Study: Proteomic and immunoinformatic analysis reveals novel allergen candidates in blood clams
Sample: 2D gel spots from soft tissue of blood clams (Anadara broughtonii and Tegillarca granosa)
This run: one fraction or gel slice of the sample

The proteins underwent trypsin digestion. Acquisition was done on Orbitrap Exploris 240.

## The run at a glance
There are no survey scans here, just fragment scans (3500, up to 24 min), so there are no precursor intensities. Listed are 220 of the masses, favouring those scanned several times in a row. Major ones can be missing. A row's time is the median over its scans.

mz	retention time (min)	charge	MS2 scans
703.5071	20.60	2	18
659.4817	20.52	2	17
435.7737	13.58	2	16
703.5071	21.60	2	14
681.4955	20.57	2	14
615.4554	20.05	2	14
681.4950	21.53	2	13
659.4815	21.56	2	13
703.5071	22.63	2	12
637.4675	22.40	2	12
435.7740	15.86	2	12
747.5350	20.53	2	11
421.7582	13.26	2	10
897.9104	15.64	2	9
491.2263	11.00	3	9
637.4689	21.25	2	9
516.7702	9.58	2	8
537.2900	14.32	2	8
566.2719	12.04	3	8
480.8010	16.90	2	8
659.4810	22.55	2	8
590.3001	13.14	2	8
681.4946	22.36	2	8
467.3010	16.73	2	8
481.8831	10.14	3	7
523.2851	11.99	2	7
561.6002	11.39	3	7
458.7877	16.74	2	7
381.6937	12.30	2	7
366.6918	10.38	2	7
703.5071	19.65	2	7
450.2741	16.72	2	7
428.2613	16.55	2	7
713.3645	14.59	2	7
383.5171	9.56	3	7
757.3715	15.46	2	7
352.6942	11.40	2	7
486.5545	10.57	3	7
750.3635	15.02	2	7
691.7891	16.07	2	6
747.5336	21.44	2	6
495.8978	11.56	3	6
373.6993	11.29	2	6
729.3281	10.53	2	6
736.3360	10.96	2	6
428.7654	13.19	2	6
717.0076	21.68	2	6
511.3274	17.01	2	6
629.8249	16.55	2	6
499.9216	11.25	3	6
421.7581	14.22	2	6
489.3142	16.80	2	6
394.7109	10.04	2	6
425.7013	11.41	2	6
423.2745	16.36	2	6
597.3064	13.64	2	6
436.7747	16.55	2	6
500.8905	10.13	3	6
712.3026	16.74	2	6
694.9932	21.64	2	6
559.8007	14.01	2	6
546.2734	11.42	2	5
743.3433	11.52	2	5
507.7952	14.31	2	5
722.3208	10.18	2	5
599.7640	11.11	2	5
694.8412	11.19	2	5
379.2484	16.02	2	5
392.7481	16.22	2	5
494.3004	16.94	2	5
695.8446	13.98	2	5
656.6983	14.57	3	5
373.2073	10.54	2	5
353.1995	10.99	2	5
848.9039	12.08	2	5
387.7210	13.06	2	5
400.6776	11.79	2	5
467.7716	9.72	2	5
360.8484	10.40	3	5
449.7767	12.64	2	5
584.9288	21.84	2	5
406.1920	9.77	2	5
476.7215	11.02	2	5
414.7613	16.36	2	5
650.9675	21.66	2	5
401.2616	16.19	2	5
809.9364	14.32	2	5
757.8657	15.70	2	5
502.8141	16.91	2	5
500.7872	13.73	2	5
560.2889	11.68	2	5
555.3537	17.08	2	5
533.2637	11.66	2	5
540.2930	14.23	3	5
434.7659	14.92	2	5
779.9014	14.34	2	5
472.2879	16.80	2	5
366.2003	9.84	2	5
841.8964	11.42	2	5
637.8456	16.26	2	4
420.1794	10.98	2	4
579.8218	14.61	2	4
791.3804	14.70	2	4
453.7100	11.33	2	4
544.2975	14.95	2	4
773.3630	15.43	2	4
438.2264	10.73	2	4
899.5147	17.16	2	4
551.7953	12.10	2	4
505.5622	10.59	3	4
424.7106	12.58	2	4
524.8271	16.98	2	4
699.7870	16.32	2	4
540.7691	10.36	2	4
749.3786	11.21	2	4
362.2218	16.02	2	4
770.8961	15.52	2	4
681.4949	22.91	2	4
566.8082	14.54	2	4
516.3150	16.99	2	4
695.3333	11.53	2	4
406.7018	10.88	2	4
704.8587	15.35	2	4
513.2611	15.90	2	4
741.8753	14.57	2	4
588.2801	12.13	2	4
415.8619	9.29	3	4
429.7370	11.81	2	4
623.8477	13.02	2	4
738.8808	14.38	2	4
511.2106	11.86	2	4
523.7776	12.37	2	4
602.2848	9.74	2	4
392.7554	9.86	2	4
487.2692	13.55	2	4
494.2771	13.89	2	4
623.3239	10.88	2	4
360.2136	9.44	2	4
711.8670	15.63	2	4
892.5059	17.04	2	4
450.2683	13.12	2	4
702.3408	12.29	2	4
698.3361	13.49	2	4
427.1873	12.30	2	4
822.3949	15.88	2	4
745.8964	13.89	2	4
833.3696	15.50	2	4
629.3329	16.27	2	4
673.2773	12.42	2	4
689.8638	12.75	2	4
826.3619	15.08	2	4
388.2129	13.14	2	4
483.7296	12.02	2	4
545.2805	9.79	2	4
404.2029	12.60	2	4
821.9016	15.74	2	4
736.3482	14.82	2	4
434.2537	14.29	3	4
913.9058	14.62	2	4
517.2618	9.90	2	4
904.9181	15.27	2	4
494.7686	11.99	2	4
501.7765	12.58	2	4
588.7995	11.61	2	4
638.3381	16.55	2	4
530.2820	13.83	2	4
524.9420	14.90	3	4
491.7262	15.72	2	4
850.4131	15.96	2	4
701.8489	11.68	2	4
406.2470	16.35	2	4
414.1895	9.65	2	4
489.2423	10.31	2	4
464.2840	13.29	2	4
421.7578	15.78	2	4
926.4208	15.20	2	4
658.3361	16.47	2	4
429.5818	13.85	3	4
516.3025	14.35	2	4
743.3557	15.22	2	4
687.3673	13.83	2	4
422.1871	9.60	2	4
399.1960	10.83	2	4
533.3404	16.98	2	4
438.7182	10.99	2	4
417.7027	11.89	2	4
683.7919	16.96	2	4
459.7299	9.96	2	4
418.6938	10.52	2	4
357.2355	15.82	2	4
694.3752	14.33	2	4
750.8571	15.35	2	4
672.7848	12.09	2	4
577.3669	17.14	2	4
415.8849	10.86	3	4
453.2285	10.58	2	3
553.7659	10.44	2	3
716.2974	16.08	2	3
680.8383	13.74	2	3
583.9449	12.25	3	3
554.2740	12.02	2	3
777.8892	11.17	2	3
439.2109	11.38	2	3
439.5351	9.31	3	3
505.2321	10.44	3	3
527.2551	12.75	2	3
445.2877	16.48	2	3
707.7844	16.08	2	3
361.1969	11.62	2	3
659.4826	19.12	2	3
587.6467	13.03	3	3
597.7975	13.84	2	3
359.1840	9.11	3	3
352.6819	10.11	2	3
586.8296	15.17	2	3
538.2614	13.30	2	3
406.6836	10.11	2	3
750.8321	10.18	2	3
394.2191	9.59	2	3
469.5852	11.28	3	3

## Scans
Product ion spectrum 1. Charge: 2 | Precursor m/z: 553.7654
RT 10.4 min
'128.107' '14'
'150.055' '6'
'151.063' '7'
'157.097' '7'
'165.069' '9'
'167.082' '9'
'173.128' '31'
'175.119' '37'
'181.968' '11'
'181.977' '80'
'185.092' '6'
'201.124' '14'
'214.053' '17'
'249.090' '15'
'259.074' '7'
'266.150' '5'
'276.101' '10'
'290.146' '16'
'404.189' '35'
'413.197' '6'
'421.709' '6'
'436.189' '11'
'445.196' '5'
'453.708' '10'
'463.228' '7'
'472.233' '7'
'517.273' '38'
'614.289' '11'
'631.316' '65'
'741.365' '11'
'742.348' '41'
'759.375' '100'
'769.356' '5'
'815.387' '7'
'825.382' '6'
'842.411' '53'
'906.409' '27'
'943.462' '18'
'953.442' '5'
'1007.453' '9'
Proposed sequence: VTM(+15.99)QNLNDR [very high, 99%]
Fragment ions: a2 (173.128), y1 (175.119), b2 (201.124), TM(+15.99) internal (249.090), M(+15.99)Q internal (276.101), y2 (290.146), y3 (404.189), y7-CH4SO^2+ (421.709), y7-NH3^2+ (445.196), y7^2+ (453.708), y4 (517.273), y5-NH3 (614.289), y5 (631.316), y6-H2O (741.365), y6-NH3 (742.348), y6 (759.375), y7-CH4SO (842.411), y7 (906.409), y8-CH4SO (943.462), y8 (1007.453)

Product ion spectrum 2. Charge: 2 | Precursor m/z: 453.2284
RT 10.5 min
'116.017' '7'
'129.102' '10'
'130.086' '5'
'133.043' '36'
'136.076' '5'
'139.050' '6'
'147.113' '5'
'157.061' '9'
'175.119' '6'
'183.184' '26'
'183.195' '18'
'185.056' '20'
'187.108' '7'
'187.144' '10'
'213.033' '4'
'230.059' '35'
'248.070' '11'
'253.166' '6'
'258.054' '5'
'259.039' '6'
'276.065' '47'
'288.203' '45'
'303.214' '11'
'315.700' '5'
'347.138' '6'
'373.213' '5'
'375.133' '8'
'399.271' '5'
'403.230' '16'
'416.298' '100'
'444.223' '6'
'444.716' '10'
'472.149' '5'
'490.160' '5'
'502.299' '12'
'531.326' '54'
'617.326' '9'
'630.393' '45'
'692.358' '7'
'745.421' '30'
Proposed sequence: C(+57.02)DVDIRK [low, 50%]; else C(+57.02)DVDLRK [low, 50%]
Mass alone cannot separate the I and L versions.
Fragment ions (best match): y1-H2O (129.102), y1-NH3 (130.086), a1 (133.043), y1 (147.113), a2 (248.070), b2-H2O (258.054), b2 (276.065), y2 (303.214), y5^2+ (315.700), a3 (347.138), y6^2+ (373.213), b3 (375.133), y3-NH3 (399.271), y3 (416.298), parent-H2O^2+ (444.223), parent-NH3^2+ (444.716), b4-H2O (472.149), b4 (490.160), y4 (531.326), y5 (630.393), y6 (745.421)

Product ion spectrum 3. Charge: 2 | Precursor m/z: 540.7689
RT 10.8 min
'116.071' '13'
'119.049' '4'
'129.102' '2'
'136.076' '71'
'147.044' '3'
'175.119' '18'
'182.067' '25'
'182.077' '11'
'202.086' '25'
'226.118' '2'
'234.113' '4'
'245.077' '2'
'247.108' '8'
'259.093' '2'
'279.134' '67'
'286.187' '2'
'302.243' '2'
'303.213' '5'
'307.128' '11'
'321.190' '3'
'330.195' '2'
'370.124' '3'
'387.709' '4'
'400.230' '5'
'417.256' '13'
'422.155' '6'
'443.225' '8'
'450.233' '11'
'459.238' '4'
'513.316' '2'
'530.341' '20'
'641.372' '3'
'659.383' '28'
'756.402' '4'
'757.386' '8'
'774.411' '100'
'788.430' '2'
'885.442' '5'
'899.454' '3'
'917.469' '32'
Proposed sequence: YE(+14.02)DEINKR [high, 90%]
Fragment ions: Y immonium (136.076), y1 (175.119), DE internal (245.077), E(+14.02)D internal (259.093), a2 (279.134), y2-NH3 (286.187), y2 (303.213), b2 (307.128), y5-H2O^2+ (321.190), y5^2+ (330.195), y6^2+ (387.709), y3-NH3 (400.230), y3 (417.256), b3 (422.155), y7-H2O^2+ (450.233), y7^2+ (459.238), y4-NH3 (513.316), y4 (530.341), y5-H2O (641.372), y5 (659.383), y6-H2O (756.402), y6-NH3 (757.386), y6 (774.411), y7-H2O (899.454), y7 (917.469)

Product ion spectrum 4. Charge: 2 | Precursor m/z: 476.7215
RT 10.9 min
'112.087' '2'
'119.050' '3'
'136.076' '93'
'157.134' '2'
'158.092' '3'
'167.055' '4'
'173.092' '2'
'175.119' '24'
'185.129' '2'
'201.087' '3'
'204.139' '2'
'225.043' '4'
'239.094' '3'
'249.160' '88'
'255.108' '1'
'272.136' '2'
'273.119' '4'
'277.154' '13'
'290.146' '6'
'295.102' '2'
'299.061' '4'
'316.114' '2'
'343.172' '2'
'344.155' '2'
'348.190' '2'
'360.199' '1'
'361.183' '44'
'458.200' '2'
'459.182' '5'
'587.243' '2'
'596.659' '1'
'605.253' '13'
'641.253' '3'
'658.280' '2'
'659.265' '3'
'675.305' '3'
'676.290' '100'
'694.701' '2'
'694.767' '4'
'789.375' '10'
Proposed sequence: YIAEDADR [very high, 99%]
Fragment ions: R-NH3 immonium (112.087), Y immonium (136.076), IA-CO internal (157.134), y1-NH3 (158.092), AE-CO internal (173.092), y1 (175.119), IA internal (185.129), AE internal (201.087), a2 (249.160), y2-H2O (272.136), y2-NH3 (273.119), b2 (277.154), y2 (290.146), AED internal (316.114), y3-H2O (343.172), y3-NH3 (344.155), b3 (348.190), y3 (361.183), y4-H2O (458.200), y4-NH3 (459.182), y5-H2O (587.243), y5 (605.253), y6-H2O (658.280), y6-NH3 (659.265), y6 (676.290), y7 (789.375)

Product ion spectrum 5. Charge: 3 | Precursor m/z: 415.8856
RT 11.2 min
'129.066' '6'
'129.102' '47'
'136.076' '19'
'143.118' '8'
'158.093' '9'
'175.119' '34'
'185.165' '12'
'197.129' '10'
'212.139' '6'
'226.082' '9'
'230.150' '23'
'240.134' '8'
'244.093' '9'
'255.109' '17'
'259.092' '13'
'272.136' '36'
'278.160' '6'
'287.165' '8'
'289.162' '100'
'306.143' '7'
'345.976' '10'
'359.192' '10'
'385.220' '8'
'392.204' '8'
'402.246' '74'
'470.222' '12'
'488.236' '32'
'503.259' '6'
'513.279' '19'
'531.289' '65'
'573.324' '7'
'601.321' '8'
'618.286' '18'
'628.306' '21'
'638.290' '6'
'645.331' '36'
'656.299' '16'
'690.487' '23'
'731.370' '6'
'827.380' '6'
Proposed sequence: TKEEINELNR [very high, 99%]
Fragment ions: y1-NH3 (158.093), y1 (175.119), b2-H2O (212.139), NE-H2O internal (226.082), b2 (230.150), NE internal (244.093), EE internal (259.092), y2-NH3 (272.136), y2 (289.162), b3 (359.192), y3-NH3 (385.220), y3 (402.246), b4-H2O (470.222), b4 (488.236), y4-H2O (513.279), y4 (531.289), a5 (573.324), b5 (601.321), y5-NH3 (628.306), y5 (645.331), b7-NH3 (827.380)

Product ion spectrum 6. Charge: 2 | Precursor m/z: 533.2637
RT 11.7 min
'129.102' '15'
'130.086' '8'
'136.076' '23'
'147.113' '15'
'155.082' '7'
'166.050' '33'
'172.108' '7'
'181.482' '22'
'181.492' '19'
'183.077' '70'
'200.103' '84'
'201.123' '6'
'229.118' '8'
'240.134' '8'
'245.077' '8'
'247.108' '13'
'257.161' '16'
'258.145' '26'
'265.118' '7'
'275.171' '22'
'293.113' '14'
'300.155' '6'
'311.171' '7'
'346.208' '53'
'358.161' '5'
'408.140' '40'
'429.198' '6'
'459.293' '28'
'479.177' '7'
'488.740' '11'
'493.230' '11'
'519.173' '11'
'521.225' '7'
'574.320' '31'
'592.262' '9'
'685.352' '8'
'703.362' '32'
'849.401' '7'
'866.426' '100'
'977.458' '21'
Proposed sequence: AQYEDIAQK [very high, 98%]
Fragment ions: y1-H2O (129.102), y1-NH3 (130.086), Y immonium (136.076), y1 (147.113), a2 (172.108), b2-NH3 (183.077), b2 (200.103), DI-CO internal (201.123), DI internal (229.118), ED internal (245.077), y2-H2O (257.161), y2-NH3 (258.145), YE-CO internal (265.118), y2 (275.171), YE internal (293.113), DIA internal (300.155), y3 (346.208), EDI internal (358.161), YED internal (408.140), EDIA internal (429.198), y4 (459.293), y8-H2O^2+ (488.740), YEDI internal (521.225), y5 (574.320), y6-H2O (685.352), y6 (703.362), y7-NH3 (849.401), y7 (866.426), y8-NH3 (977.458)

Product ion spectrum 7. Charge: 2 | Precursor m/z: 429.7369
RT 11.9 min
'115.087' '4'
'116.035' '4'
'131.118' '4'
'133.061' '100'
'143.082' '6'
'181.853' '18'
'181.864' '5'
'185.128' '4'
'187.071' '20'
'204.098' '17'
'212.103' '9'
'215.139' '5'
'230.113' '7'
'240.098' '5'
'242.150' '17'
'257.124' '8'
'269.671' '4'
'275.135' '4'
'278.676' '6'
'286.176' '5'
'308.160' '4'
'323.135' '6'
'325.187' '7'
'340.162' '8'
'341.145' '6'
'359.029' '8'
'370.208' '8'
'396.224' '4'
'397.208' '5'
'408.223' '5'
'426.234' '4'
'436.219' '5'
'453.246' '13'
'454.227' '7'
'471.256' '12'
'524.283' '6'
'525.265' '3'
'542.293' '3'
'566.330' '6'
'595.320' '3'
Proposed sequence: IQQTIAAN [very high, 99%]
Fragment ions: AA-CO internal (115.087), y1-NH3 (116.035), y1 (133.061), AA internal (143.082), IA internal (185.128), y2-NH3 (187.071), y2 (204.098), QT-H2O internal (212.103), TI internal (215.139), QT internal (230.113), b2 (242.150), y3-H2O (257.124), y3 (275.135), TIA internal (286.176), b3 (370.208), b4-H2O (453.246), b4-NH3 (454.227), b4 (471.256), b5-H2O (566.330)

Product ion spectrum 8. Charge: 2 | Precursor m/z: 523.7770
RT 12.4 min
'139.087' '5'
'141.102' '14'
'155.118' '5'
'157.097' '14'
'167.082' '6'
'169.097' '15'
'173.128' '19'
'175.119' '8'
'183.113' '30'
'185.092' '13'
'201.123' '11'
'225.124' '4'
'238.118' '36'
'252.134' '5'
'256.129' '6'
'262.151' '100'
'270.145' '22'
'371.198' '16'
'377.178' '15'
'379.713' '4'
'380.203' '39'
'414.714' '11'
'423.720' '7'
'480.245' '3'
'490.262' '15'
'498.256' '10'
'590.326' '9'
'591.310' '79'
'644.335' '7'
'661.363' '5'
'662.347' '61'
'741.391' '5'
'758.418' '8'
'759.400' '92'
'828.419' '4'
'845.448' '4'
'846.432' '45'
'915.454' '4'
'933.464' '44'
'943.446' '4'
Proposed sequence: LSSPATLN(+0.98)SR [very high, 99%]
Fragment ions: PA-CO internal (141.102), SP-CO internal (157.097), SP-H2O internal (167.082), PA internal (169.097), a2 (173.128), y1 (175.119), b2-H2O (183.113), SP internal (185.092), b2 (201.123), SPA-H2O internal (238.118), SPA internal (256.129), y2 (262.151), b3-H2O (270.145), y7-H2O^2+ (371.198), y3 (377.178), y7^2+ (380.203), y8-H2O^2+ (414.714), y8^2+ (423.720), y4 (490.262), PATLN(+0.98) internal (498.256), y5 (591.310), y6-H2O (644.335), y6 (662.347), y7-H2O (741.391), y7 (759.400), y8-H2O (828.419), y8 (846.432), y9-H2O (915.454), y9 (933.464)

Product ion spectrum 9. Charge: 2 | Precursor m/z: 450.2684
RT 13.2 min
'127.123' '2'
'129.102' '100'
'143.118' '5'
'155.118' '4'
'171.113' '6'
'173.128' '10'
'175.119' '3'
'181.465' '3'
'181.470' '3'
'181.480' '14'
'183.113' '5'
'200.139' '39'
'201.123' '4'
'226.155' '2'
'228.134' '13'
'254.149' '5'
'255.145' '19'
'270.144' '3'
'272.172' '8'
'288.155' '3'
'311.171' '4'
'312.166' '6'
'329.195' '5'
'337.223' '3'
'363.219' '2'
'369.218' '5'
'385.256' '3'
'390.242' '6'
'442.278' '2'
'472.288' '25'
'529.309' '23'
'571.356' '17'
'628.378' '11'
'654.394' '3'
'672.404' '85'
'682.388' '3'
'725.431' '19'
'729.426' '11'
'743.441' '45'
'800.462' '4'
Proposed sequence: (+57.02)-VATVSLPR [moderate, 70%]
Fragment ions: a1 (129.102), TV-CO internal (173.128), y1 (175.119), TV-H2O internal (183.113), a2 (200.139), TV internal (201.123), b2 (228.134), y2-NH3 (255.145), TVS-H2O internal (270.144), y2 (272.172), TVS internal (288.155), b3-H2O (311.171), y7-H2O^2+ (363.219), y3 (385.256), y4 (472.288), y5 (571.356), y6-H2O (654.394), y6 (672.404), y7 (743.441)

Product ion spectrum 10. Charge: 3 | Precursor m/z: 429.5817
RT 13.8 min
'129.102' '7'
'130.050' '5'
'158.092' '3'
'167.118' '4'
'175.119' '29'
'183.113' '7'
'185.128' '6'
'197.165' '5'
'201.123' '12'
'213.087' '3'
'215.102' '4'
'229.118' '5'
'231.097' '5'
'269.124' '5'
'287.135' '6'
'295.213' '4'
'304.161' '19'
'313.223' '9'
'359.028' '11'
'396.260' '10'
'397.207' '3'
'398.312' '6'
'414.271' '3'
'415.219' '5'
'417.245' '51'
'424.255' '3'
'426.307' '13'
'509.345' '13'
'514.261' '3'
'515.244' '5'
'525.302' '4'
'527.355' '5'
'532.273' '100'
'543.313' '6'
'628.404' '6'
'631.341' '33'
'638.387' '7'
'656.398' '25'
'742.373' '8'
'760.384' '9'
Proposed sequence: KLAITEVDLER [very high, 99%]
Fragment ions: y1-NH3 (158.092), y1 (175.119), LA internal (185.128), EV-CO internal (201.123), TE-H2O internal (213.087), VD internal (215.102), EV internal (229.118), TE internal (231.097), y2-NH3 (287.135), b3-H2O (295.213), y2 (304.161), b3 (313.223), a4 (398.312), AITE internal (415.219), y3 (417.245), b4 (426.307), b5-H2O (509.345), y4-H2O (514.261), y4-NH3 (515.244), b5 (527.355), y4 (532.273), a6 (628.404), y5 (631.341), b6-H2O (638.387), b6 (656.398), y6-H2O (742.373), y6 (760.384)

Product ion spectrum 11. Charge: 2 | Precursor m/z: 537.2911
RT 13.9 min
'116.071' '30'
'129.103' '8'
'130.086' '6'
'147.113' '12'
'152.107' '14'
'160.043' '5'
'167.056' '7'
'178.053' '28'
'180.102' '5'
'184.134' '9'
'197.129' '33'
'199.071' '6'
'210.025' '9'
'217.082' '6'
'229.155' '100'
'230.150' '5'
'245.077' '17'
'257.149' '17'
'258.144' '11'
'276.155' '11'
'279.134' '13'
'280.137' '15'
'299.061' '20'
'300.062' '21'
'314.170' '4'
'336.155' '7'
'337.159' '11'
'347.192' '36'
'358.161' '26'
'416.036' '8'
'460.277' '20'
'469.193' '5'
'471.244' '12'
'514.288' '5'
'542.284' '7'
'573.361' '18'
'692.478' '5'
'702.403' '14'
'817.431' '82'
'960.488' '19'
Proposed sequence: LE(+14.02)DELLAEK [high, 90%]
Fragment ions: y1-H2O (129.103), y1-NH3 (130.086), y1 (147.113), DE-CO internal (217.082), a2 (229.155), DE internal (245.077), b2 (257.149), y2-H2O (258.144), y2 (276.155), LAE internal (314.170), y3 (347.192), DEL internal (358.161), y4 (460.277), DELL internal (471.244), y5 (573.361), y6 (702.403), y7 (817.431), y8 (960.488)

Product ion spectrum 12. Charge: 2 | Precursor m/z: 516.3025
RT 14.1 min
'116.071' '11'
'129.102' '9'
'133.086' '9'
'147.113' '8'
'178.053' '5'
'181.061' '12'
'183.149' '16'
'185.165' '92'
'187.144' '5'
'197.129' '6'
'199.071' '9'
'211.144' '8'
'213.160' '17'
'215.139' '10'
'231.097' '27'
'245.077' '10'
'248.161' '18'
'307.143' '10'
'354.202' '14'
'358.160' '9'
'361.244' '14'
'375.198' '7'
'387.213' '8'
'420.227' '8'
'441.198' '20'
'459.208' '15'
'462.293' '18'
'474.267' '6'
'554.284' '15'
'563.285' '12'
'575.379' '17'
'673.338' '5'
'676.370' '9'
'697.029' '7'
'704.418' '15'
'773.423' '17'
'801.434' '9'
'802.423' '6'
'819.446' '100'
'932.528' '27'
Proposed sequence: VLDELTLTK [very high, 99%]
Fragment ions: y1-H2O (129.102), y1 (147.113), a2 (185.165), LT-CO internal (187.144), LT-H2O internal (197.129), b2 (213.160), LT internal (215.139), DE internal (245.077), y2 (248.161), LDE internal (358.160), y3 (361.244), DELT internal (459.208), y4 (462.293), y5 (575.379), y6 (704.418), y7-H2O (801.434), y7-NH3 (802.423), y7 (819.446), y8 (932.528)

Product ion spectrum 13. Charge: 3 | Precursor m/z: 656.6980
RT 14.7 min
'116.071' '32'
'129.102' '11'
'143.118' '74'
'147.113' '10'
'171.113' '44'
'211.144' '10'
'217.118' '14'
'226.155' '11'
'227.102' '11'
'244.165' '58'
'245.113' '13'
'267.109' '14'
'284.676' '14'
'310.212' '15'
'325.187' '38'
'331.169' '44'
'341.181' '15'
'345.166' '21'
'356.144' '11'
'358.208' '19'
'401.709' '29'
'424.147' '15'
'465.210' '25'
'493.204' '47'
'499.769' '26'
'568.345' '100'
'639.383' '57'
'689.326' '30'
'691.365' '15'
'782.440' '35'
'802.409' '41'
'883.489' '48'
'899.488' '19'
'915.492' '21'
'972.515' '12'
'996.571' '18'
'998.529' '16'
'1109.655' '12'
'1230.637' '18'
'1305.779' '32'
Proposed sequence: VAPEEHPILLTEAPLNPK [high, 90%]
Fragment ions: y1-H2O (129.102), a2 (143.118), y1 (147.113), b2 (171.113), PI internal (211.144), y2-H2O (226.155), PE internal (227.102), y2 (244.165), EH internal (267.109), y5^2+ (284.676), PLN internal (325.187), y3-NH3 (341.181), PEE internal (356.144), y3 (358.208), PEEH internal (493.204), y5 (568.345), y6 (639.383), y16^2+ (899.488), y12 (1305.779)

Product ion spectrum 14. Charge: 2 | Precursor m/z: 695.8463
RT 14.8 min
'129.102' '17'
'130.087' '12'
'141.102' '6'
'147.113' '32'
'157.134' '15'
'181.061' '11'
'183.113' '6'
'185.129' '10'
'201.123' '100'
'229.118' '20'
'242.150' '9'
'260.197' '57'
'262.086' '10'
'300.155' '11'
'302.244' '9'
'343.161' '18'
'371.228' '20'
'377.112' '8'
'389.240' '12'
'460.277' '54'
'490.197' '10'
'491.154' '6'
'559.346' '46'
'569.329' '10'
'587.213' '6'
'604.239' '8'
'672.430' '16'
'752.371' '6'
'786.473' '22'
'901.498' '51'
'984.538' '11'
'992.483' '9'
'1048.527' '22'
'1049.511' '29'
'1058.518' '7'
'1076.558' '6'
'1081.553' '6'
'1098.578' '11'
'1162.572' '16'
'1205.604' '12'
Proposed sequence: DLNM(+15.99)DNIVAEIK [very high, 99%]
Fragment ions: y1-H2O (129.102), y1-NH3 (130.087), y1 (147.113), a2 (201.123), b2 (229.118), y2 (260.197), NM(+15.99) internal (262.086), VAE internal (300.155), b3 (343.161), y3-H2O (371.228), NM(+15.99)D internal (377.112), y3 (389.240), y4 (460.277), b4 (490.197), NM(+15.99)DN internal (491.154), y5 (559.346), b5-H2O (587.213), y6 (672.430), y7 (786.473), y8 (901.498), y9-CH4SO (984.538), y9 (1048.527), y10-CH4SO (1098.578), y10 (1162.572)

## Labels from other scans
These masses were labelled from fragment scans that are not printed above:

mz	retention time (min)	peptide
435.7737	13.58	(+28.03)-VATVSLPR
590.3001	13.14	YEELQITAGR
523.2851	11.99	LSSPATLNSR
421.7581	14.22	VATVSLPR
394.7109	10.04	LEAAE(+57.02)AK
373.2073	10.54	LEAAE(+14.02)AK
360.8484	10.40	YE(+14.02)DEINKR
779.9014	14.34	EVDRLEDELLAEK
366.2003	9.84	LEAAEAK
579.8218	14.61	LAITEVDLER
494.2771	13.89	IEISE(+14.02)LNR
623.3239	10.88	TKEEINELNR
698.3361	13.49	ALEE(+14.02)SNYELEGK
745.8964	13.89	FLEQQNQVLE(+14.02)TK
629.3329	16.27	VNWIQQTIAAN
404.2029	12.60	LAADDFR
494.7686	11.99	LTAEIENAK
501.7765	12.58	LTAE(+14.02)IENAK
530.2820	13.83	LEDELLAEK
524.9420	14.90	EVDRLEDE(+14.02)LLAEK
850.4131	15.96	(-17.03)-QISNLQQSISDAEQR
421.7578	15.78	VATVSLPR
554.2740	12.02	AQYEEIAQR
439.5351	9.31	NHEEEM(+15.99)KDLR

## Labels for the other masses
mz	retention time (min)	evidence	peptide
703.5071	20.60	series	likely an ethoxylated polymer, in a series with steps of C2H4O
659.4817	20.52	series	likely an ethoxylated polymer, in a series with steps of C2H4O
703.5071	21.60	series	likely an ethoxylated polymer, in a series with steps of C2H4O
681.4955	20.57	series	likely an ethoxylated polymer, in a series with steps of C2H4O
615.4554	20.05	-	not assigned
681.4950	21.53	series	likely an ethoxylated polymer, in a series with steps of C2H4O
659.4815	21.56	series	likely an ethoxylated polymer, in a series with steps of C2H4O
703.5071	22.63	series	likely an ethoxylated polymer, in a series with steps of C2H4O
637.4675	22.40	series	likely an ethoxylated polymer, in a series with steps of C2H4O
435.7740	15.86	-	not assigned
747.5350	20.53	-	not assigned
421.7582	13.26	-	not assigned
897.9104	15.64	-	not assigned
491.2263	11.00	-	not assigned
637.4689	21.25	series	likely an ethoxylated polymer, in a series with steps of C2H4O
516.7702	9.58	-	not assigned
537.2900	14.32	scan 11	LE(+14.02)DELLAEK
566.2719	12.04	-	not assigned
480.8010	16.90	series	likely an ethoxylated polymer, in a series with steps of C2H4O
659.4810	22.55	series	likely an ethoxylated polymer, in a series with steps of C2H4O
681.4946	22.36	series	likely an ethoxylated polymer, in a series with steps of C2H4O
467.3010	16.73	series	likely an ethoxylated polymer, in a series with steps of C2H4O
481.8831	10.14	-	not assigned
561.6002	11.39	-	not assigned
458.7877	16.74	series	likely an ethoxylated polymer, in a series with steps of C2H4O
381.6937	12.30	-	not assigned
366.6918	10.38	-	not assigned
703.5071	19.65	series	likely an ethoxylated polymer, in a series with steps of C2H4O
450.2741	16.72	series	likely an ethoxylated polymer, in a series with steps of C2H4O
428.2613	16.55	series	likely an ethoxylated polymer, in a series with steps of C2H4O
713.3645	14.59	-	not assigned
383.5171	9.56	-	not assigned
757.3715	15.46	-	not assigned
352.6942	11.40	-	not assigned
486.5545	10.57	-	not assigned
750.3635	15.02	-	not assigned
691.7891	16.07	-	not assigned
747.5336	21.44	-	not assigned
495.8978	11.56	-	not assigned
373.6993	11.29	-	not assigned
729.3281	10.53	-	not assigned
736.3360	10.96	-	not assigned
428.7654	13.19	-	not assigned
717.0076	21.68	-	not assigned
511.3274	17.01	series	likely an ethoxylated polymer, in a series with steps of C2H4O
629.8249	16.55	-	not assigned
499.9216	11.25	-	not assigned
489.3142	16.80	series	likely an ethoxylated polymer, in a series with steps of C2H4O
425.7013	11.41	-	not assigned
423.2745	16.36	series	likely an ethoxylated polymer, in a series with steps of C2H4O
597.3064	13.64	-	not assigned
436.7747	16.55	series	likely an ethoxylated polymer, in a series with steps of C2H4O
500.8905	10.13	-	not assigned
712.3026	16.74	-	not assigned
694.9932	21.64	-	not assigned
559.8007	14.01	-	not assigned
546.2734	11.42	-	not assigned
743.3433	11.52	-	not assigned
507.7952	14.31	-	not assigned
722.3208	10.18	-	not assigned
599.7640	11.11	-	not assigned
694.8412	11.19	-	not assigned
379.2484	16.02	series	likely an ethoxylated polymer, in a series with steps of C2H4O
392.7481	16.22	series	likely an ethoxylated polymer, in a series with steps of C2H4O
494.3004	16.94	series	likely an ethoxylated polymer, in a series with steps of C2H4O
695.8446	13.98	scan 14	DLNM(+15.99)DNIVAEIK
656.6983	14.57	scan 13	VAPEEHPILLTEAPLNPK
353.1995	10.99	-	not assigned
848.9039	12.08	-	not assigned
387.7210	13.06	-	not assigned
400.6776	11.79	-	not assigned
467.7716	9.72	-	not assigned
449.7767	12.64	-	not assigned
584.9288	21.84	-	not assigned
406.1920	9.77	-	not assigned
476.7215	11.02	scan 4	YIAEDADR
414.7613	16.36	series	likely an ethoxylated polymer, in a series with steps of C2H4O
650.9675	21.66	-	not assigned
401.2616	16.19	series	likely an ethoxylated polymer, in a series with steps of C2H4O
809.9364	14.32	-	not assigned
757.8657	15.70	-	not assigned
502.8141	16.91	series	likely an ethoxylated polymer, in a series with steps of C2H4O
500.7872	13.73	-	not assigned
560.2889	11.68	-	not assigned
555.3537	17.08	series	likely an ethoxylated polymer, in a series with steps of C2H4O
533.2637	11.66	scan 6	AQYEDIAQK
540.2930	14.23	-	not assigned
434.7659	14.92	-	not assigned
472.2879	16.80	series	likely an ethoxylated polymer, in a series with steps of C2H4O
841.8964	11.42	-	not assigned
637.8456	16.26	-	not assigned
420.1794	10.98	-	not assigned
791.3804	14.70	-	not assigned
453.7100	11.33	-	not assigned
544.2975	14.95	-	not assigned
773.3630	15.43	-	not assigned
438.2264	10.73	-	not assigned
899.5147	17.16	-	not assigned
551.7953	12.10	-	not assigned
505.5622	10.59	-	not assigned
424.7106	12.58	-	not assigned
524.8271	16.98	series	likely an ethoxylated polymer, in a series with steps of C2H4O
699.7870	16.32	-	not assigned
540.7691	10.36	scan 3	YE(+14.02)DEINKR
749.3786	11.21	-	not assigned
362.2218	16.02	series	likely an ethoxylated polymer, in a series with steps of C2H4O
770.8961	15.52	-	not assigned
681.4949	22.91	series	likely an ethoxylated polymer, in a series with steps of C2H4O
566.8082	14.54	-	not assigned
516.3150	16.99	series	likely an ethoxylated polymer, in a series with steps of C2H4O
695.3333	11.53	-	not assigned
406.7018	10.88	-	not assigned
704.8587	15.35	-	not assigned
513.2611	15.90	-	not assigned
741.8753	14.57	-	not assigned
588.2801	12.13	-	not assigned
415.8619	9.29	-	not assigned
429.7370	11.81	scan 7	IQQTIAAN
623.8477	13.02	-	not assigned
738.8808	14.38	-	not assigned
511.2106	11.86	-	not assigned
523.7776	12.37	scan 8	LSSPATLN(+0.98)SR
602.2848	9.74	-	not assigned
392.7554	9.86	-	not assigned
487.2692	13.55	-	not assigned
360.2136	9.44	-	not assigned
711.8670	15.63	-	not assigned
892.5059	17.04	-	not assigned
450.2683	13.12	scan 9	(+57.02)-VATVSLPR (uncertain)
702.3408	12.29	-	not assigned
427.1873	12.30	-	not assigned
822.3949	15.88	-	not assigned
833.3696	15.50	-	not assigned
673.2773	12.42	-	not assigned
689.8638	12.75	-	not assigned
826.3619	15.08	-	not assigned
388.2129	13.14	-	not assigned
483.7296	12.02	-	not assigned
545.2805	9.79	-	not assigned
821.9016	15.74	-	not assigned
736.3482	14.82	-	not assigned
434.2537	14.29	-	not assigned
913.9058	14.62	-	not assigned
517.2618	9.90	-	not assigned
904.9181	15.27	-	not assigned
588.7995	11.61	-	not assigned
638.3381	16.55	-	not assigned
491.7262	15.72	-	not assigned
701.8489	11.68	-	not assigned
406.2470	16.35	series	likely an ethoxylated polymer, in a series with steps of C2H4O
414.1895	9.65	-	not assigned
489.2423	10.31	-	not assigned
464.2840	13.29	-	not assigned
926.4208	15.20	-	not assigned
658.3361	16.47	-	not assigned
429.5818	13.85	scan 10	KLAITEVDLER
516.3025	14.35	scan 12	VLDELTLTK
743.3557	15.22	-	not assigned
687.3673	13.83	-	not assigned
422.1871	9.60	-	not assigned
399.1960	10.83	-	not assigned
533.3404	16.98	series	likely an ethoxylated polymer, in a series with steps of C2H4O
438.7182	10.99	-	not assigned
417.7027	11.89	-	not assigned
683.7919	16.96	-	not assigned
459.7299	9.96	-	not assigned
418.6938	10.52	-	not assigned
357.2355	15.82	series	likely an ethoxylated polymer, in a series with steps of C2H4O
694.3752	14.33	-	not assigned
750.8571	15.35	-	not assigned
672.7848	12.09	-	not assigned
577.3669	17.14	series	likely an ethoxylated polymer, in a series with steps of C2H4O
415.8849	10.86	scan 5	TKEEINELNR
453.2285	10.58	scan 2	C(+57.02)DVDIRK (I or L uncertain)
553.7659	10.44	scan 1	VTM(+15.99)QNLNDR
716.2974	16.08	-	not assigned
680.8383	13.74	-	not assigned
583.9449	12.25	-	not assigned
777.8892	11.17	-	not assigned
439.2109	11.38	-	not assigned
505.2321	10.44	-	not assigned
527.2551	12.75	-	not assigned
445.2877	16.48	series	likely an ethoxylated polymer, in a series with steps of C2H4O
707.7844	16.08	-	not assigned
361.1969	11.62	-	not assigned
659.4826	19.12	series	likely an ethoxylated polymer, in a series with steps of C2H4O
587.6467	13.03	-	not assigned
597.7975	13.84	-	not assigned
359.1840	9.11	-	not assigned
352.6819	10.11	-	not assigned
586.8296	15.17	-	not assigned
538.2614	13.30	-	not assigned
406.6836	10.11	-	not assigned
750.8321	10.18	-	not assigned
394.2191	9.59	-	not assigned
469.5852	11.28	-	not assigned